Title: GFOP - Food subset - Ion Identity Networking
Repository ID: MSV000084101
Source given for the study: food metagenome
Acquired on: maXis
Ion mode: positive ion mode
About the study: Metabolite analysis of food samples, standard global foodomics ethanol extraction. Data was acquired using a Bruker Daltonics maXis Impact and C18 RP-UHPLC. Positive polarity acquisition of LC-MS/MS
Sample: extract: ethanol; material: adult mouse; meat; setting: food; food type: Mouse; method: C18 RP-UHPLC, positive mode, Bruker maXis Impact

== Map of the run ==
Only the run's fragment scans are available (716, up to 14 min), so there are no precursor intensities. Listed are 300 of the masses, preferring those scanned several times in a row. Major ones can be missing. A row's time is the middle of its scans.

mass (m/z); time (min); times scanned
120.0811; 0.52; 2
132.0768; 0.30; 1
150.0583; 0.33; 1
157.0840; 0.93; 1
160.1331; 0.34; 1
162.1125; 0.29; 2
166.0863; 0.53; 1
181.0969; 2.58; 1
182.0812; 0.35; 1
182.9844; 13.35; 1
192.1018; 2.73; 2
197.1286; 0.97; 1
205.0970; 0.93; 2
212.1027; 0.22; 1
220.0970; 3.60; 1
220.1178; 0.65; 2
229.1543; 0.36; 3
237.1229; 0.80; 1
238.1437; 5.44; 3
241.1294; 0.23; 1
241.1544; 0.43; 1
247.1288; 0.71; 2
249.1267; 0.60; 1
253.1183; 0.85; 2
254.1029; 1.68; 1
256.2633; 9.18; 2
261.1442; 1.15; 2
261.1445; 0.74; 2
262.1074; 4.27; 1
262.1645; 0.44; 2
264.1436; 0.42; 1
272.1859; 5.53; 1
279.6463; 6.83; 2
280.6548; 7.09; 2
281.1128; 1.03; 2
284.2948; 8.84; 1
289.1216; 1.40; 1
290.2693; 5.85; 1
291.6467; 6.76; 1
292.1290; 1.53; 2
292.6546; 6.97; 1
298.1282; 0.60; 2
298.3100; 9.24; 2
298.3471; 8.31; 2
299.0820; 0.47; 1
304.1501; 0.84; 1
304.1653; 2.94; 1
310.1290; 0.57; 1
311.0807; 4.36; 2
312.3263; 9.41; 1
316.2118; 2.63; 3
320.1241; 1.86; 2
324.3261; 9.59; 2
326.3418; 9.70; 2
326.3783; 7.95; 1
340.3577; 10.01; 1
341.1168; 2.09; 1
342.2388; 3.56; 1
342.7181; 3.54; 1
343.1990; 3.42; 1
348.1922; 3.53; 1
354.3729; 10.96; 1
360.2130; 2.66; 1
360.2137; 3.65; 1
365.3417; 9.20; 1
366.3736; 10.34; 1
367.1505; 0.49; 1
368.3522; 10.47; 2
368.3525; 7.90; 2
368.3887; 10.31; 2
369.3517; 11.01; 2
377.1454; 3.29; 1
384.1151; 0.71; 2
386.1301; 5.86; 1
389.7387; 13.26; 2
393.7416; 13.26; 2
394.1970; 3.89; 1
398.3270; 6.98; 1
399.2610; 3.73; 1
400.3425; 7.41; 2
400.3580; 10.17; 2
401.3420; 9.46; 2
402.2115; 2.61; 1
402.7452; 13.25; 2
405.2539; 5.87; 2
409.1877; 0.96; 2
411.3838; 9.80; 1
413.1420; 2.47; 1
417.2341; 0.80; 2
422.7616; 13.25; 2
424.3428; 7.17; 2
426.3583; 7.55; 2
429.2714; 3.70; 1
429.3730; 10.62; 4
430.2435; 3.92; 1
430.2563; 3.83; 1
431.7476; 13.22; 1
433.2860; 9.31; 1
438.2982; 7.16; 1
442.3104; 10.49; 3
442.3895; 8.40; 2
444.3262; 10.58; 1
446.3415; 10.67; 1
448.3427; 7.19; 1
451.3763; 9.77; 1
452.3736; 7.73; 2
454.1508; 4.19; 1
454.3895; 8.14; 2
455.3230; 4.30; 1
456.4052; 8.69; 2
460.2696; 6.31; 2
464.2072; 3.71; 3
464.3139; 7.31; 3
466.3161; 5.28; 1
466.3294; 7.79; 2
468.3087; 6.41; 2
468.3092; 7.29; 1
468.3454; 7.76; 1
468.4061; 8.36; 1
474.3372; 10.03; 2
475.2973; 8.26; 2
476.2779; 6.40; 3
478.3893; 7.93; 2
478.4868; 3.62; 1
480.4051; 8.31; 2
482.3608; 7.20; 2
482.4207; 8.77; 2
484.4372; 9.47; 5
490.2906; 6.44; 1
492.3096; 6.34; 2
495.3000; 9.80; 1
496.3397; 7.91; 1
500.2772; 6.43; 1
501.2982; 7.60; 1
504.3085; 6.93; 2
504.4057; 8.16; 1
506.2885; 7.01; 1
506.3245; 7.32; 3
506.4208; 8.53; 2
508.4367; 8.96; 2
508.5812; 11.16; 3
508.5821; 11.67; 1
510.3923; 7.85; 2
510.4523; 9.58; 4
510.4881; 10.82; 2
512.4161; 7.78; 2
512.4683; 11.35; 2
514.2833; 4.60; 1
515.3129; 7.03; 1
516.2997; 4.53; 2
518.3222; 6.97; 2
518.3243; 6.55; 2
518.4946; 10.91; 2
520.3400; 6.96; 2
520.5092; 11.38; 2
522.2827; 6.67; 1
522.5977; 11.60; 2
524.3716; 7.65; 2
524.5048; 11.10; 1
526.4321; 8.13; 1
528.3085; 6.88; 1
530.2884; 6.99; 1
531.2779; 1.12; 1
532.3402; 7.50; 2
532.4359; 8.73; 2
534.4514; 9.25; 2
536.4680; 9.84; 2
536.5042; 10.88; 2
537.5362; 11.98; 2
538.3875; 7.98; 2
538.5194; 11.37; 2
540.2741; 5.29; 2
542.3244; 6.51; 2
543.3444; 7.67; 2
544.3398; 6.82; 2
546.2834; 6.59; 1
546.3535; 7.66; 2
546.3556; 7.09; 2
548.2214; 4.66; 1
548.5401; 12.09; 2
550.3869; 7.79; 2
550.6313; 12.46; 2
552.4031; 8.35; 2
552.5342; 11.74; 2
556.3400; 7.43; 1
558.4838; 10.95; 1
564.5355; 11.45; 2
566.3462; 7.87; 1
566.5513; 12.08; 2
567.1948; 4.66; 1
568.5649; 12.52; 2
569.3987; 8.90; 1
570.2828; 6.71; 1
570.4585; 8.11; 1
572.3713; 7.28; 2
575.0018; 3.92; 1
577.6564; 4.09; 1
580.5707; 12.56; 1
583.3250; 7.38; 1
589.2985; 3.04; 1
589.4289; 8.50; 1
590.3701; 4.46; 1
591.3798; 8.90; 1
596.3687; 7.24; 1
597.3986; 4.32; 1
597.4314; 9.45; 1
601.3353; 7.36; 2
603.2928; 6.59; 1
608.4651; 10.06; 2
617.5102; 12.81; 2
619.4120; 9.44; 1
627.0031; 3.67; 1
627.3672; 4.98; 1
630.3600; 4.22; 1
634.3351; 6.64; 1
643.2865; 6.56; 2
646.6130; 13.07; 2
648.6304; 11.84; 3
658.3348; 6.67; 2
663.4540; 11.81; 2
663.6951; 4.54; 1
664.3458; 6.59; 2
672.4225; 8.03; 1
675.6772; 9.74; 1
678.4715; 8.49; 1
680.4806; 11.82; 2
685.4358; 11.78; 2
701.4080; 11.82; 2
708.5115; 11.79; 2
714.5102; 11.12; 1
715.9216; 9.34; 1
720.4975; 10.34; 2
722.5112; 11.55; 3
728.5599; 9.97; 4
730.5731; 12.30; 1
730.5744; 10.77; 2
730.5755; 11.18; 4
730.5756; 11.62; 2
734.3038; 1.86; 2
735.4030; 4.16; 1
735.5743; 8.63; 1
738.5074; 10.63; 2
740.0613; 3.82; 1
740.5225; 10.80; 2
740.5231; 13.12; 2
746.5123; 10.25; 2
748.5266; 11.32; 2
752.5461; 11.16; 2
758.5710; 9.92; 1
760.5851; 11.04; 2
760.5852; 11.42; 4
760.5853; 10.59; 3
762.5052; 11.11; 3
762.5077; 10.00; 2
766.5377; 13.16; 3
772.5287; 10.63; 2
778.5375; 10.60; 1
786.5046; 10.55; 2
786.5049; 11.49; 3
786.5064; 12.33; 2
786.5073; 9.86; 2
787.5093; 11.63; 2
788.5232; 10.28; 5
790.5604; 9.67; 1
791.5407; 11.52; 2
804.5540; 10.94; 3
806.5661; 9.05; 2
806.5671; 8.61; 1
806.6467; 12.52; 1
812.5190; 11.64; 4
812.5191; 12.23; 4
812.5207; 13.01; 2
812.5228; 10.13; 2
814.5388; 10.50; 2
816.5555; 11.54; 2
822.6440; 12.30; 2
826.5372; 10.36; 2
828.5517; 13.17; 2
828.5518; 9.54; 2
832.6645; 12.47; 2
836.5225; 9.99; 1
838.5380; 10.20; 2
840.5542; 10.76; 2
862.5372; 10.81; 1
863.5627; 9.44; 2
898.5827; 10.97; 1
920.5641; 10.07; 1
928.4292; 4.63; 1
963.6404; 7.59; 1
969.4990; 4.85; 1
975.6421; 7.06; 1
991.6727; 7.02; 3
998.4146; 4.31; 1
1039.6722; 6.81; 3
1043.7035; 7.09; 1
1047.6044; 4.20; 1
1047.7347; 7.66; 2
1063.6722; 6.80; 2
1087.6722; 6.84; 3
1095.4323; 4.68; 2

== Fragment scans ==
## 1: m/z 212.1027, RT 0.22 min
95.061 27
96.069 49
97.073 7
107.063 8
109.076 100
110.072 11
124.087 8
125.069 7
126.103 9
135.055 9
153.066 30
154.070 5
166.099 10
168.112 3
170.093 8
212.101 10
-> [M+H]+ of C9H13N3O3, probably N-Acetyl-3-methylhistidine, CC(=O)NC(Cc1cncn1C)C(=O)O. Confidence 0.78. Class: Carboxylic acids and derivatives.
Candidates for C9H13N3O3 [M+H]+, with the chance of each:
N-Acetyl-3-methylhistidine, CC(=O)NC(Cc1cncn1C)C(=O)O: 78%
N-Acetyl-1-methyl-histidine, CC(=O)NC(Cc1cn(C)cn1)C(=O)O: 3%
none of these: 19%

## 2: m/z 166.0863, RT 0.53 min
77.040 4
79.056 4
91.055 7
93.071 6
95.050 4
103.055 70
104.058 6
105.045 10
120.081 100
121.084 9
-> Phenylalanine, C9H11NO2, [M+H]+, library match (level 2). SMILES NC(Cc1ccccc1)C(=O)O. (Carboxylic acids and derivatives)

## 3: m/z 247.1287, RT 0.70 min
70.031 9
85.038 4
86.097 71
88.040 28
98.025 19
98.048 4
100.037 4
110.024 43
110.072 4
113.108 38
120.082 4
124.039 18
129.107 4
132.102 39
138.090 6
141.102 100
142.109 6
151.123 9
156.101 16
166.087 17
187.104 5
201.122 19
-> Neutral losses: CH2O2 to 201.122. Tentatively aspartylleucine, CC(C)CC(NC(=O)C(N)CC(=O)O)C(=O)O or a related isomer (C10H18N2O5, [M+H]+). Confidence 0.63. Class: Carboxylic acids and derivatives.

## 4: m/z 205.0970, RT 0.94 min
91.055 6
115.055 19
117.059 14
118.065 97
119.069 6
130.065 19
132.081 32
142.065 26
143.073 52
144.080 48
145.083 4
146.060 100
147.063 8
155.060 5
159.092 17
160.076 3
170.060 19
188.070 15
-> [M+H]+ of Tryptophan (C11H12N2O2); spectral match. NC(Cc1c[nH]c2ccccc12)C(=O)O. Compound class: Indoles and derivatives.

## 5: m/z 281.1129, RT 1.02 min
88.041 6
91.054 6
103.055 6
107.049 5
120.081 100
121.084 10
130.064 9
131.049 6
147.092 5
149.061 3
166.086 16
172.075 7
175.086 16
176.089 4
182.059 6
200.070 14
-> Asp-Phe, C13H16N2O5, [M+H]+, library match (level 2). SMILES NC(CC(=O)O)C(O)=NC(Cc1ccccc1)C(=O)O. (Carboxylic acids and derivatives)

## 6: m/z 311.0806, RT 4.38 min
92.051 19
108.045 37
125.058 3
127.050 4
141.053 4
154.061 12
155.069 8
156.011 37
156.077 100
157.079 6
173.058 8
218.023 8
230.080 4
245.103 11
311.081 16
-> [M+H]+ of C12H14N4O4S, probably Sulfadimethoxine, COc1cc(NS(=O)(=O)c2ccc(N)cc2)nc(OC)n1. Confidence 0.79. Class: Benzene and substituted derivatives.
Candidates for C12H14N4O4S [M+H]+, with the chance of each:
Sulfadimethoxine, COc1cc(NS(=O)(=O)c2ccc(N)cc2)nc(OC)n1: 79%
sulphamoprine, COc1cc(OC)nc(NS(=O)(=O)c2ccc(N)cc2)n1: 9%
Sulfadoxine, COc1ncnc(NS(=O)(=O)c2ccc(N)cc2)c1OC: 5%
none of these: 7%

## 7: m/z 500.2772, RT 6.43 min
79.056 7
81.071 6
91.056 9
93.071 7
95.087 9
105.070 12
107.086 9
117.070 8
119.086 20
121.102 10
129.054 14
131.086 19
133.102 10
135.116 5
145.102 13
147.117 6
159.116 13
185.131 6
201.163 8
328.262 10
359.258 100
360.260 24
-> Lipid: LPE 20:5 (C25H42NO7P, [M+H]+).

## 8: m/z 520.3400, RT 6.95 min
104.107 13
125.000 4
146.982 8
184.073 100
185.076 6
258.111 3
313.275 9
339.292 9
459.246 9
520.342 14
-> Tentatively the lipid LPC 18:2 (C26H50NO7P, [M+H]+). Confidence 0.54.

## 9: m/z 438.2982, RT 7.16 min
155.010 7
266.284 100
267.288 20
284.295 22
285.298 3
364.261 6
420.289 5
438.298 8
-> C21H44NO6P, seen as [M+H]+: LPE O-16:1. Double-bond position and branching are not determined. Class: ether lysophosphatidylethanolamine.

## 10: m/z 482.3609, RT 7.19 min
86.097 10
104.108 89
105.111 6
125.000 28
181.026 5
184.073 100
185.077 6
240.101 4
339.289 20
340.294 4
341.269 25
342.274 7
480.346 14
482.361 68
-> Level 3: C24H52NO6P | [M+H]+ | LPC O-16:0 or isomer. Belongs to ether lysophosphatidylcholine.

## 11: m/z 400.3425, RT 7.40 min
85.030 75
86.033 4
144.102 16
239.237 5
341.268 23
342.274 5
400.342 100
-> CAR 16:0, C23H45NO4, [M+H]+ (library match). Belongs to acylcarnitine.

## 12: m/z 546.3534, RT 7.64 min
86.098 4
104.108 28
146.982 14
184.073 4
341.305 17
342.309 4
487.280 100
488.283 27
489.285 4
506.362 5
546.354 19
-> LPC 18:0, C26H54NO7P, [M+Na]+ (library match). (lysophosphatidylcholine)

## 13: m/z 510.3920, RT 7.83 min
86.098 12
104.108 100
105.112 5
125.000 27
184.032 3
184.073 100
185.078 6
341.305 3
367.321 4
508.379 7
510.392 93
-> C26H56NO6P, seen as [M+H]+: LPC O-18:0. (ether lysophosphatidylcholine)

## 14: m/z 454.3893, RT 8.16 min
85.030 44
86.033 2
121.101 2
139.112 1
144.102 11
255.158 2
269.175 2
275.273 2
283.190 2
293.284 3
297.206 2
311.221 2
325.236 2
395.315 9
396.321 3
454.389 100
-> [M+H]+ of CAR 20:1, C27H51NO4 (rule-based lipid annotation).

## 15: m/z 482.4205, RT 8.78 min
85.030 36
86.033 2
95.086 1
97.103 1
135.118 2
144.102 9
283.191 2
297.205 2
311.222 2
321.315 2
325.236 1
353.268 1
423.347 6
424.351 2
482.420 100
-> Lipid: CAR 22:1 (C29H55NO4, [M+H]+). Double-bond position and branching are not determined.

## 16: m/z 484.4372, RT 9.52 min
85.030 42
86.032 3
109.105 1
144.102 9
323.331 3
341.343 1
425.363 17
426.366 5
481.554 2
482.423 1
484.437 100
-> [M+H]+ of CAR 22:0, C29H57NO4 (rule-based lipid annotation).

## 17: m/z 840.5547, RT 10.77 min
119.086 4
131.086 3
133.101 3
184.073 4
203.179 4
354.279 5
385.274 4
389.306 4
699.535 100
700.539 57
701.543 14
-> Fragments are those of a phosphatidylethanolamine. Mass fits PE 44:10, C49H78NO8P, as [M+H]+.

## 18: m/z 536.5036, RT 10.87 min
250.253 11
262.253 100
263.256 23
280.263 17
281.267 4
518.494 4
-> Tentatively the lipid Cer 34:2;O2 (C34H65NO3, [M+H]+). Confidence 0.54.

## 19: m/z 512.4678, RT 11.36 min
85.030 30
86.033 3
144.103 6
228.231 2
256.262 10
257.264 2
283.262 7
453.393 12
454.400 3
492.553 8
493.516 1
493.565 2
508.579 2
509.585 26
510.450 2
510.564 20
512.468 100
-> Level 3: CAR 24:0 | C31H61NO4 | [M+H]+.

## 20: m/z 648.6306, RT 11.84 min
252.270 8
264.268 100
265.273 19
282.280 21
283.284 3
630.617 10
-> [M+H]+ of Cer 18:1;O2/24:1, C42H81NO3 (rule-based lipid annotation).

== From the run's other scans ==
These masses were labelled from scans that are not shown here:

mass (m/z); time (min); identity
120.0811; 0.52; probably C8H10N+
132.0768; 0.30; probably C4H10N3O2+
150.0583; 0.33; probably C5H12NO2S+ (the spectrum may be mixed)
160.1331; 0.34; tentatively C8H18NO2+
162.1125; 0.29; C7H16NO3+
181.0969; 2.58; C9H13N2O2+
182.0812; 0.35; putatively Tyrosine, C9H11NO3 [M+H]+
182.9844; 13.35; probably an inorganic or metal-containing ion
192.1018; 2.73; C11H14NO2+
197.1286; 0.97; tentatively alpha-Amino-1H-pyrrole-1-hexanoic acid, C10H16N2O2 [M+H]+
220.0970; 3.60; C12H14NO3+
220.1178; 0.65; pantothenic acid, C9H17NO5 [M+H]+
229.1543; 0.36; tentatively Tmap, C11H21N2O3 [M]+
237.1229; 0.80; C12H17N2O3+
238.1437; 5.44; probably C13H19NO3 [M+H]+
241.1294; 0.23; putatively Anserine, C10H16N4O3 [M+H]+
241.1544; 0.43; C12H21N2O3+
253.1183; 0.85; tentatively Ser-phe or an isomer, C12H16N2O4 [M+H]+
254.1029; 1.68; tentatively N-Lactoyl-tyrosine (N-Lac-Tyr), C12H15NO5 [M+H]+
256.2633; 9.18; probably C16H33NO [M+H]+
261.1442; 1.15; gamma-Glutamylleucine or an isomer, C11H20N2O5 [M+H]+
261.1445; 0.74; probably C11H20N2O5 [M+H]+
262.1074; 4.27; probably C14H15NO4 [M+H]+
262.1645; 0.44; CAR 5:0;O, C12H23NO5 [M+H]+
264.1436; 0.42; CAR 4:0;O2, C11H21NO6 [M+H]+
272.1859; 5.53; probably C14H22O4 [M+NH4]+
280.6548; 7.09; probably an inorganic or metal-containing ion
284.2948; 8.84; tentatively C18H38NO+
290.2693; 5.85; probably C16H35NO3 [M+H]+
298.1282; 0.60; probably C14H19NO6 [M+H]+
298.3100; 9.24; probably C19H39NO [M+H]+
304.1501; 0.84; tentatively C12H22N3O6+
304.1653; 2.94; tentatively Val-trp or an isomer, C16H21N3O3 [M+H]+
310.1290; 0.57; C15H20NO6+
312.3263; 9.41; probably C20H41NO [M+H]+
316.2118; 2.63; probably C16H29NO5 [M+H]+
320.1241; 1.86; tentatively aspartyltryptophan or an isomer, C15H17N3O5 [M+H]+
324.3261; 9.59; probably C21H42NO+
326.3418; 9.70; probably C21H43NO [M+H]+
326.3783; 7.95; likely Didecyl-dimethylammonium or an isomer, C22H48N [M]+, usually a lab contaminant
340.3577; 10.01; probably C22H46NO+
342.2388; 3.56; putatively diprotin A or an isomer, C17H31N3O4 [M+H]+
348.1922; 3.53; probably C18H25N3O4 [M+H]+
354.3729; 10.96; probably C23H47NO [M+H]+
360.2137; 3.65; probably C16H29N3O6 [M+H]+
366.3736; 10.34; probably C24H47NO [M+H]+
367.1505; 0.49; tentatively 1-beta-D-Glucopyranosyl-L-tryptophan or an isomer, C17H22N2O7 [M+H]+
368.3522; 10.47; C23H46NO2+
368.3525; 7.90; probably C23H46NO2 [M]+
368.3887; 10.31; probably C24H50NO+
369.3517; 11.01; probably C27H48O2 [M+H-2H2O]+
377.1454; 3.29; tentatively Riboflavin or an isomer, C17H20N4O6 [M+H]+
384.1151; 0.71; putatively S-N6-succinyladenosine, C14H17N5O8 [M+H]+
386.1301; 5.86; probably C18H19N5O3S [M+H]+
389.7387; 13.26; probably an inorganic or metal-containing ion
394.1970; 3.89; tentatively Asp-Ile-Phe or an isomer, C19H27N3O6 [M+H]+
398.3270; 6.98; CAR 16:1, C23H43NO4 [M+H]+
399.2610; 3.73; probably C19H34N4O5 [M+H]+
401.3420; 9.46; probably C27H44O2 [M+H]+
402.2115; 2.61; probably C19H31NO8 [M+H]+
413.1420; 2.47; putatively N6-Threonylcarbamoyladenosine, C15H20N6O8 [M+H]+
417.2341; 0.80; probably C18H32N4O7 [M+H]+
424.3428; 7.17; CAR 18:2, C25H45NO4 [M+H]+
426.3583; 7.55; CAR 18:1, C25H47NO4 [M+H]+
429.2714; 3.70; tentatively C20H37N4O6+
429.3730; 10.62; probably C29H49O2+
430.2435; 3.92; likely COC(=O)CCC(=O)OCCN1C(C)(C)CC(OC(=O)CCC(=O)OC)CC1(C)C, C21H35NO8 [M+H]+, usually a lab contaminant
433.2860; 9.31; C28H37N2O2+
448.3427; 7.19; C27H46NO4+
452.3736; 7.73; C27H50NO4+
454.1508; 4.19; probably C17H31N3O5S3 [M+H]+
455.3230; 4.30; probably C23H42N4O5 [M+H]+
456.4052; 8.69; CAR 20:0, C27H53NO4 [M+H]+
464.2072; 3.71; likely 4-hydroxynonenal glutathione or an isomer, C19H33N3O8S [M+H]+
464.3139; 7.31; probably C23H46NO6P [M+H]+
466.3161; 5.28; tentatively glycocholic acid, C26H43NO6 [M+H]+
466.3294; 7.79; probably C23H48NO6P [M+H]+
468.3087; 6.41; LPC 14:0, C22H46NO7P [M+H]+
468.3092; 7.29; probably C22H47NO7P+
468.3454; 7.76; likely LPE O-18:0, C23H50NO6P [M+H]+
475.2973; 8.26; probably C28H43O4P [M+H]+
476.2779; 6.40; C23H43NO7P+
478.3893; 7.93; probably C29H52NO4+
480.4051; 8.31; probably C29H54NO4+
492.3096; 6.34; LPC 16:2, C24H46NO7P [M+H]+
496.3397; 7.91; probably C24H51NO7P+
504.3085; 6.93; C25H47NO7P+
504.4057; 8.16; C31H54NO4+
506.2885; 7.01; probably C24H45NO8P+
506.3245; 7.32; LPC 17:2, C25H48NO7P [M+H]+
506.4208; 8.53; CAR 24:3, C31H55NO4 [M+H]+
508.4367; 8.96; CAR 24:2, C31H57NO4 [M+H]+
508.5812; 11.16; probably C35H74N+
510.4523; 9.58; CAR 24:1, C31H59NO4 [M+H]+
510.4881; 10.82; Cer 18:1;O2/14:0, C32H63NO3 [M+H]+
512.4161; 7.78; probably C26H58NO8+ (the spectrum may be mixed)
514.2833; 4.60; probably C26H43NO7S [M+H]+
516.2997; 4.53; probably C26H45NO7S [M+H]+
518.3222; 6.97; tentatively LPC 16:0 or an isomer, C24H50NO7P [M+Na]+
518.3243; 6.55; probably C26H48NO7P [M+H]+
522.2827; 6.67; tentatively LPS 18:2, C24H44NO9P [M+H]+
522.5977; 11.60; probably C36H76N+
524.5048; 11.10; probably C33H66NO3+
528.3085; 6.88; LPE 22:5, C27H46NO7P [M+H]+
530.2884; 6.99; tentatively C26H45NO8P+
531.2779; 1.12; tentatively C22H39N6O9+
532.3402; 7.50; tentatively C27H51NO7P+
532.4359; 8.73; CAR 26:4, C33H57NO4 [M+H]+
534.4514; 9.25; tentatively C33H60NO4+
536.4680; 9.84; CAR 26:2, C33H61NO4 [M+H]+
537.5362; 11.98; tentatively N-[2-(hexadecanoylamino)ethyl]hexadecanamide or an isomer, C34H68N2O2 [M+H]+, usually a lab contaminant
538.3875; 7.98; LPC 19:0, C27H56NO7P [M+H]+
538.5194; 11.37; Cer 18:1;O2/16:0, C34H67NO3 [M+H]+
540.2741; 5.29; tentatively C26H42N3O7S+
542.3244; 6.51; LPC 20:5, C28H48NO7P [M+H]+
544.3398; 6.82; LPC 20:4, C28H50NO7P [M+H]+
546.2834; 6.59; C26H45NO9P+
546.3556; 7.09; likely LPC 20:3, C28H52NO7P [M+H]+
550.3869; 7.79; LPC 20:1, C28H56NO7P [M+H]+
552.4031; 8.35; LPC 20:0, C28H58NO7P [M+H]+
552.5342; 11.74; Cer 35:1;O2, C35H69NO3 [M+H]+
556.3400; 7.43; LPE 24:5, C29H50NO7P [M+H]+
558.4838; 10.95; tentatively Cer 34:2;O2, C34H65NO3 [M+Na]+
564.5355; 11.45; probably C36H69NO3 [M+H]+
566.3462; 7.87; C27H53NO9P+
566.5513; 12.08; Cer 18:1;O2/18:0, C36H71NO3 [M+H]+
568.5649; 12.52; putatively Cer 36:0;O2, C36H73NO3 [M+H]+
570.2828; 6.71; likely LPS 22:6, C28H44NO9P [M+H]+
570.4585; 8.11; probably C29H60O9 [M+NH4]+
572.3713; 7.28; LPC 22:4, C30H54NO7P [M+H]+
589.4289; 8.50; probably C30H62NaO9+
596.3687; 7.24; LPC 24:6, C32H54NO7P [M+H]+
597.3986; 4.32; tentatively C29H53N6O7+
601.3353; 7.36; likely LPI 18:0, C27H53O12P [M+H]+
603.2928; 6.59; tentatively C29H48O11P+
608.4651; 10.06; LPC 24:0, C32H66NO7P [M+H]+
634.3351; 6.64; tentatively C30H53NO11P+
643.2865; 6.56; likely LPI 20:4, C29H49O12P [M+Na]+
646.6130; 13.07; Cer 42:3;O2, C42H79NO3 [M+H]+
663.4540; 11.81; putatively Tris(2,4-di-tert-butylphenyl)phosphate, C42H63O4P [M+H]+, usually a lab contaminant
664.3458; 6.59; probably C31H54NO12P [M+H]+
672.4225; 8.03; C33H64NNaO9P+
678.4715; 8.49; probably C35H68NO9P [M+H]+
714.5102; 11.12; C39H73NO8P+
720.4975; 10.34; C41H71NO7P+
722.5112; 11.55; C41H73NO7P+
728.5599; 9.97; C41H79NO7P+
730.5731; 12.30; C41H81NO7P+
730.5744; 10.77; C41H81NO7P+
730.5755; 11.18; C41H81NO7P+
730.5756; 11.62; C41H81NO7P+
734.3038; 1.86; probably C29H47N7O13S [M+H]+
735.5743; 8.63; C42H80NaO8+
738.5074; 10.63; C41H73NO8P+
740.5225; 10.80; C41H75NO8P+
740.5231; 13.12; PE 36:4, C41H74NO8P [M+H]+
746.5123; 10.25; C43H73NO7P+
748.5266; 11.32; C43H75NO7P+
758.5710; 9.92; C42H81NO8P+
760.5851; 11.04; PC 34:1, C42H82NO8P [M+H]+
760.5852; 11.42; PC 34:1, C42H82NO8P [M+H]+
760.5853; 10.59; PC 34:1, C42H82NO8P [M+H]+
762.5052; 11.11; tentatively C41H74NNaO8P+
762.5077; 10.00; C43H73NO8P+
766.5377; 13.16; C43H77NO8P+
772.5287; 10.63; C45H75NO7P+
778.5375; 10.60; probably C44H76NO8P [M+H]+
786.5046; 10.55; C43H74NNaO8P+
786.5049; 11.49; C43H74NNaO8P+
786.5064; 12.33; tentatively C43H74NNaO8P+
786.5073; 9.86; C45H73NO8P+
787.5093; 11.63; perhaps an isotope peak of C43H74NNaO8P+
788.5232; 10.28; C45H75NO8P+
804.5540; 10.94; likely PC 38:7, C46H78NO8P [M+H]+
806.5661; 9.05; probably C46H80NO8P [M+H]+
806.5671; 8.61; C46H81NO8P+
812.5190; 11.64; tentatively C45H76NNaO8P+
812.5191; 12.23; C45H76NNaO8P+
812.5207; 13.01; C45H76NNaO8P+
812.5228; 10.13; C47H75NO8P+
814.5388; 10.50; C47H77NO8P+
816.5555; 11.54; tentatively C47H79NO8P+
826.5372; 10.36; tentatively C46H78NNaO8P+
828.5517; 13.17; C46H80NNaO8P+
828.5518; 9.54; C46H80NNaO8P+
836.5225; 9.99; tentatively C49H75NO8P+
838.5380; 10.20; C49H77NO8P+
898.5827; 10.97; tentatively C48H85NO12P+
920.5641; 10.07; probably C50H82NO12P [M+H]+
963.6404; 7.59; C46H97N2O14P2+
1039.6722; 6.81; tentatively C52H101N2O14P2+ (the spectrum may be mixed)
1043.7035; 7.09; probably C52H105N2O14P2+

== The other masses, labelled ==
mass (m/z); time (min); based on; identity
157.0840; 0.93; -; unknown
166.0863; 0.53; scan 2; putatively Phenylalanine, C9H11NO2 [M+H]+
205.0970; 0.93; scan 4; putatively Tryptophan, C11H12N2O2 [M+H]+
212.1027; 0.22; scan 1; likely N-Acetyl-3-methylhistidine, C9H13N3O3 [M+H]+
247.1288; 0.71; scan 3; tentatively aspartylleucine or an isomer, C10H18N2O5 [M+H]+
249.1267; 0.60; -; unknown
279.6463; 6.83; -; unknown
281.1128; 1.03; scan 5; putatively Asp-Phe, C13H16N2O5 [M+H]+
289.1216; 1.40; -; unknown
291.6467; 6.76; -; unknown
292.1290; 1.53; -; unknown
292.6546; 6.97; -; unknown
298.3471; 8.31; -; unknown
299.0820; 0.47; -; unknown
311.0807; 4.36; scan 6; likely Sulfadimethoxine, C12H14N4O4S [M+H]+, often an added standard
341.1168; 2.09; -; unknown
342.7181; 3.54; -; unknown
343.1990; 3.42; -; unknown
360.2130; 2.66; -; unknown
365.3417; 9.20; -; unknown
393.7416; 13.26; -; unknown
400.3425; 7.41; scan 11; putatively CAR 16:0, C23H45NO4 [M+H]+
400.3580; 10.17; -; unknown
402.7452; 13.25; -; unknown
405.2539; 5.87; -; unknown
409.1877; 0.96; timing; probably [2M+H]+ of the molecule that gives 205.0970 (putatively Tryptophan)
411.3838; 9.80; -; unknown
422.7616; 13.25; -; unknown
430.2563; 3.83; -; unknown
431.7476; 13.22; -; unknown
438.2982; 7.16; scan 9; putatively LPE O-16:1, C21H44NO6P [M+H]+
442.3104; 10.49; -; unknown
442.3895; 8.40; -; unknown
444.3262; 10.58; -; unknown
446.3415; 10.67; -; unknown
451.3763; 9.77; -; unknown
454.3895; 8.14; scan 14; CAR 20:1, C27H51NO4 [M+H]+
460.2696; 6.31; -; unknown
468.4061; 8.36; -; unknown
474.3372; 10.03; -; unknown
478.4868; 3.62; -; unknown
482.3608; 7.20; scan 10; tentatively LPC O-16:0 or an isomer, C24H52NO6P [M+H]+
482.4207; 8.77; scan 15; CAR 22:1, C29H55NO4 [M+H]+
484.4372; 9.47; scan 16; CAR 22:0, C29H57NO4 [M+H]+
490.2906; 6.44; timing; probably [M+Na]+ of the molecule that gives 468.3087 (LPC 14:0)
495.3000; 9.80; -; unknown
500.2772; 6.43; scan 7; LPE 20:5, C25H42NO7P [M+H]+
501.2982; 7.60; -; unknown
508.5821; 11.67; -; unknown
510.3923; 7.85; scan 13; putatively LPC O-18:0, C26H56NO6P [M+H]+
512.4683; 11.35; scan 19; CAR 24:0, C31H61NO4 [M+H]+
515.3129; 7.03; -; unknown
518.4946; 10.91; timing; probably [M+H-H2O]+ of the molecule that gives 536.5042 (tentatively Cer 34:2;O2)
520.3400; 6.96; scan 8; tentatively LPC 18:2, C26H50NO7P [M+H]+
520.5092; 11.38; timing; probably [M+H-H2O]+ of the molecule that gives 538.5194 (Cer 18:1;O2/16:0)
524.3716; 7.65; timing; probably [M+H]+ of the molecule that gives 546.3535 (putatively LPC 18:0)
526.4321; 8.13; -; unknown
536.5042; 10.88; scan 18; tentatively Cer 34:2;O2, C34H65NO3 [M+H]+
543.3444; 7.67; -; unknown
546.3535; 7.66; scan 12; putatively LPC 18:0, C26H54NO7P [M+Na]+
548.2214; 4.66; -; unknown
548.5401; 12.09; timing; probably [M+H-H2O]+ of the molecule that gives 566.5513 (Cer 18:1;O2/18:0)
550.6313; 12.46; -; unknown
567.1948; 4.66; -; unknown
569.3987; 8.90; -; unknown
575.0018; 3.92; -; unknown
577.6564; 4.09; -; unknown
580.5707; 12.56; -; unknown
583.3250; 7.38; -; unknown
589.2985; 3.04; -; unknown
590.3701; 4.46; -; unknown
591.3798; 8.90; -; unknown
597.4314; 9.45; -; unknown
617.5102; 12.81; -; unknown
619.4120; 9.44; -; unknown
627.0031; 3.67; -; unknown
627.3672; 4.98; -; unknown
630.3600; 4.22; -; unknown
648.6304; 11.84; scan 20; Cer 18:1;O2/24:1, C42H81NO3 [M+H]+
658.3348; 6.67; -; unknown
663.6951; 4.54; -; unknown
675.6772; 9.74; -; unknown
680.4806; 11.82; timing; probably [M+NH4]+ of the molecule that gives 663.4540 (putatively Tris(2,4-di-tert-butylphenyl)phosphate), usually a lab contaminant
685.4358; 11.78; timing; probably [M+Na]+ of the molecule that gives 663.4540 (putatively Tris(2,4-di-tert-butylphenyl)phosphate), usually a lab contaminant
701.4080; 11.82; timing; probably [M+K]+ of the molecule that gives 663.4540 (putatively Tris(2,4-di-tert-butylphenyl)phosphate), usually a lab contaminant
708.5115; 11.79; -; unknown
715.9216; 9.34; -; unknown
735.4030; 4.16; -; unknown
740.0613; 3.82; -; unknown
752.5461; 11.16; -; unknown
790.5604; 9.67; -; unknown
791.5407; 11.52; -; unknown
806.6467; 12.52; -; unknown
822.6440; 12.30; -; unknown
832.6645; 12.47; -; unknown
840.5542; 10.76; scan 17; PE 44:10, C49H78NO8P [M+H]+
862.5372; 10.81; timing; probably [M+Na]+ of the molecule that gives 840.5542 (PE 44:10)
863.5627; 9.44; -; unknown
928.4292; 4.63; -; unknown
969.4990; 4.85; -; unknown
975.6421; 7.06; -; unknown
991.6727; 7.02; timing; probably [2M+H]+ of the molecule that gives 518.3222 (tentatively LPC 16:0 or an isomer)
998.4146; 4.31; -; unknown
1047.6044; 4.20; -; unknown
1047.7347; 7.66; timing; probably [2M+H]+ of the molecule that gives 546.3535 (putatively LPC 18:0)
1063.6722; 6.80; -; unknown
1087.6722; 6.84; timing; probably [2M+H]+ of the molecule that gives 544.3398 (LPC 20:4)
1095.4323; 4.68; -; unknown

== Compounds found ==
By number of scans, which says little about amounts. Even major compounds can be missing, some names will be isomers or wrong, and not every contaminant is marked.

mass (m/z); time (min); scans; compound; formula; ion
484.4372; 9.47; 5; CAR 22:0; C29H57NO4; [M+H]+
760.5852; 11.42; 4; PC 34:1; C42H82NO8P; [M+H]+
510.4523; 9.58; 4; CAR 24:1; C31H59NO4; [M+H]+
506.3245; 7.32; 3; LPC 17:2; C25H48NO7P; [M+H]+
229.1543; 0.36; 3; tentatively Tmap; C11H21N2O3; [M]+
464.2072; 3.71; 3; likely 4-hydroxynonenal glutathione or an isomer; C19H33N3O8S; [M+H]+
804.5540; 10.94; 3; likely PC 38:7; C46H78NO8P; [M+H]+
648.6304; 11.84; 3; Cer 18:1;O2/24:1; C42H81NO3; [M+H]+
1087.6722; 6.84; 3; LPC 20:4; C28H50NO7P; probably [2M+H]+
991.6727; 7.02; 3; tentatively LPC 16:0 or an isomer; C24H50NO7P; probably [2M+H]+
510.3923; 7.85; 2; putatively LPC O-18:0; C26H56NO6P; [M+H]+
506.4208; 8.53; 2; CAR 24:3; C31H55NO4; [M+H]+
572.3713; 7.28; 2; LPC 22:4; C30H54NO7P; [M+H]+
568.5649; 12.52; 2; putatively Cer 36:0;O2; C36H73NO3; [M+H]+
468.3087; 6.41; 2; LPC 14:0; C22H46NO7P; [M+H]+
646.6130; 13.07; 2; Cer 42:3;O2; C42H79NO3; [M+H]+
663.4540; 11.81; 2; putatively Tris(2,4-di-tert-butylphenyl)phosphate, usually a lab contaminant; C42H63O4P; [M+H]+
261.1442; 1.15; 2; gamma-Glutamylleucine or an isomer; C11H20N2O5; [M+H]+
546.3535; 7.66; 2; putatively LPC 18:0; C26H54NO7P; [M+Na]+
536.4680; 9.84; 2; CAR 26:2; C33H61NO4; [M+H]+
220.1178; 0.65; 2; pantothenic acid; C9H17NO5; [M+H]+
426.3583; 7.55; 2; CAR 18:1; C25H47NO4; [M+H]+
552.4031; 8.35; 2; LPC 20:0; C28H58NO7P; [M+H]+
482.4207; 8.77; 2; CAR 22:1; C29H55NO4; [M+H]+
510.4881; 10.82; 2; Cer 18:1;O2/14:0; C32H63NO3; [M+H]+
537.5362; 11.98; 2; tentatively N-[2-(hexadecanoylamino)ethyl]hexadecanamide or an isomer, usually a lab contaminant; C34H68N2O2; [M+H]+
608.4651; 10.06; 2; LPC 24:0; C32H66NO7P; [M+H]+
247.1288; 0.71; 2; tentatively aspartylleucine or an isomer; C10H18N2O5; [M+H]+
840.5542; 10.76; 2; PE 44:10; C49H78NO8P; [M+H]+
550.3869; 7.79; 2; LPC 20:1; C28H56NO7P; [M+H]+
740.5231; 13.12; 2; PE 36:4; C41H74NO8P; [M+H]+
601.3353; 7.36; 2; likely LPI 18:0; C27H53O12P; [M+H]+
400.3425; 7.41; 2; putatively CAR 16:0; C23H45NO4; [M+H]+
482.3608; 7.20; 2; tentatively LPC O-16:0 or an isomer; C24H52NO6P; [M+H]+
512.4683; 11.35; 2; CAR 24:0; C31H61NO4; [M+H]+
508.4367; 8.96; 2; CAR 24:2; C31H57NO4; [M+H]+
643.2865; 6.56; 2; likely LPI 20:4; C29H49O12P; [M+Na]+
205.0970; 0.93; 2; putatively Tryptophan; C11H12N2O2; [M+H]+
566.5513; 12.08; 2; Cer 18:1;O2/18:0; C36H71NO3; [M+H]+
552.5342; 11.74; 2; Cer 35:1;O2; C35H69NO3; [M+H]+
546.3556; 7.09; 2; likely LPC 20:3; C28H52NO7P; [M+H]+
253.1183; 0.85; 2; tentatively Ser-phe or an isomer; C12H16N2O4; [M+H]+
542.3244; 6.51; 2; LPC 20:5; C28H48NO7P; [M+H]+
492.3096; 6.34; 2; LPC 16:2; C24H46NO7P; [M+H]+
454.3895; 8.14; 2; CAR 20:1; C27H51NO4; [M+H]+
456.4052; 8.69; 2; CAR 20:0; C27H53NO4; [M+H]+
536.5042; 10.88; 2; tentatively Cer 34:2;O2; C34H65NO3; [M+H]+
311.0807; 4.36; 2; likely Sulfadimethoxine, often an added standard; C12H14N4O4S; [M+H]+
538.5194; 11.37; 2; Cer 18:1;O2/16:0; C34H67NO3; [M+H]+
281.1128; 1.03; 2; putatively Asp-Phe; C13H16N2O5; [M+H]+
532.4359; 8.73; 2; CAR 26:4; C33H57NO4; [M+H]+
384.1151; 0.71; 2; putatively S-N6-succinyladenosine; C14H17N5O8; [M+H]+
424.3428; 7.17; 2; CAR 18:2; C25H45NO4; [M+H]+
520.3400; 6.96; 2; tentatively LPC 18:2; C26H50NO7P; [M+H]+
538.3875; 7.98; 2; LPC 19:0; C27H56NO7P; [M+H]+
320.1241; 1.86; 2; tentatively aspartyltryptophan or an isomer; C15H17N3O5; [M+H]+
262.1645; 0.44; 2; CAR 5:0;O; C12H23NO5; [M+H]+
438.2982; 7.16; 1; putatively LPE O-16:1; C21H44NO6P; [M+H]+
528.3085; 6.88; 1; LPE 22:5; C27H46NO7P; [M+H]+
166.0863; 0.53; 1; putatively Phenylalanine; C9H11NO2; [M+H]+
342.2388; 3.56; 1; putatively diprotin A or an isomer; C17H31N3O4; [M+H]+
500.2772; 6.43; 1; LPE 20:5; C25H42NO7P; [M+H]+
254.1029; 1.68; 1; tentatively N-Lactoyl-tyrosine (N-Lac-Tyr); C12H15NO5; [M+H]+
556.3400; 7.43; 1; LPE 24:5; C29H50NO7P; [M+H]+
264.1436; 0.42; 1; CAR 4:0;O2; C11H21NO6; [M+H]+
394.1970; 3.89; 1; tentatively Asp-Ile-Phe or an isomer; C19H27N3O6; [M+H]+
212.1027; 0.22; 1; likely N-Acetyl-3-methylhistidine; C9H13N3O3; [M+H]+
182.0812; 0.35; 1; putatively Tyrosine; C9H11NO3; [M+H]+
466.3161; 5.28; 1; tentatively glycocholic acid; C26H43NO6; [M+H]+
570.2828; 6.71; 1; likely LPS 22:6; C28H44NO9P; [M+H]+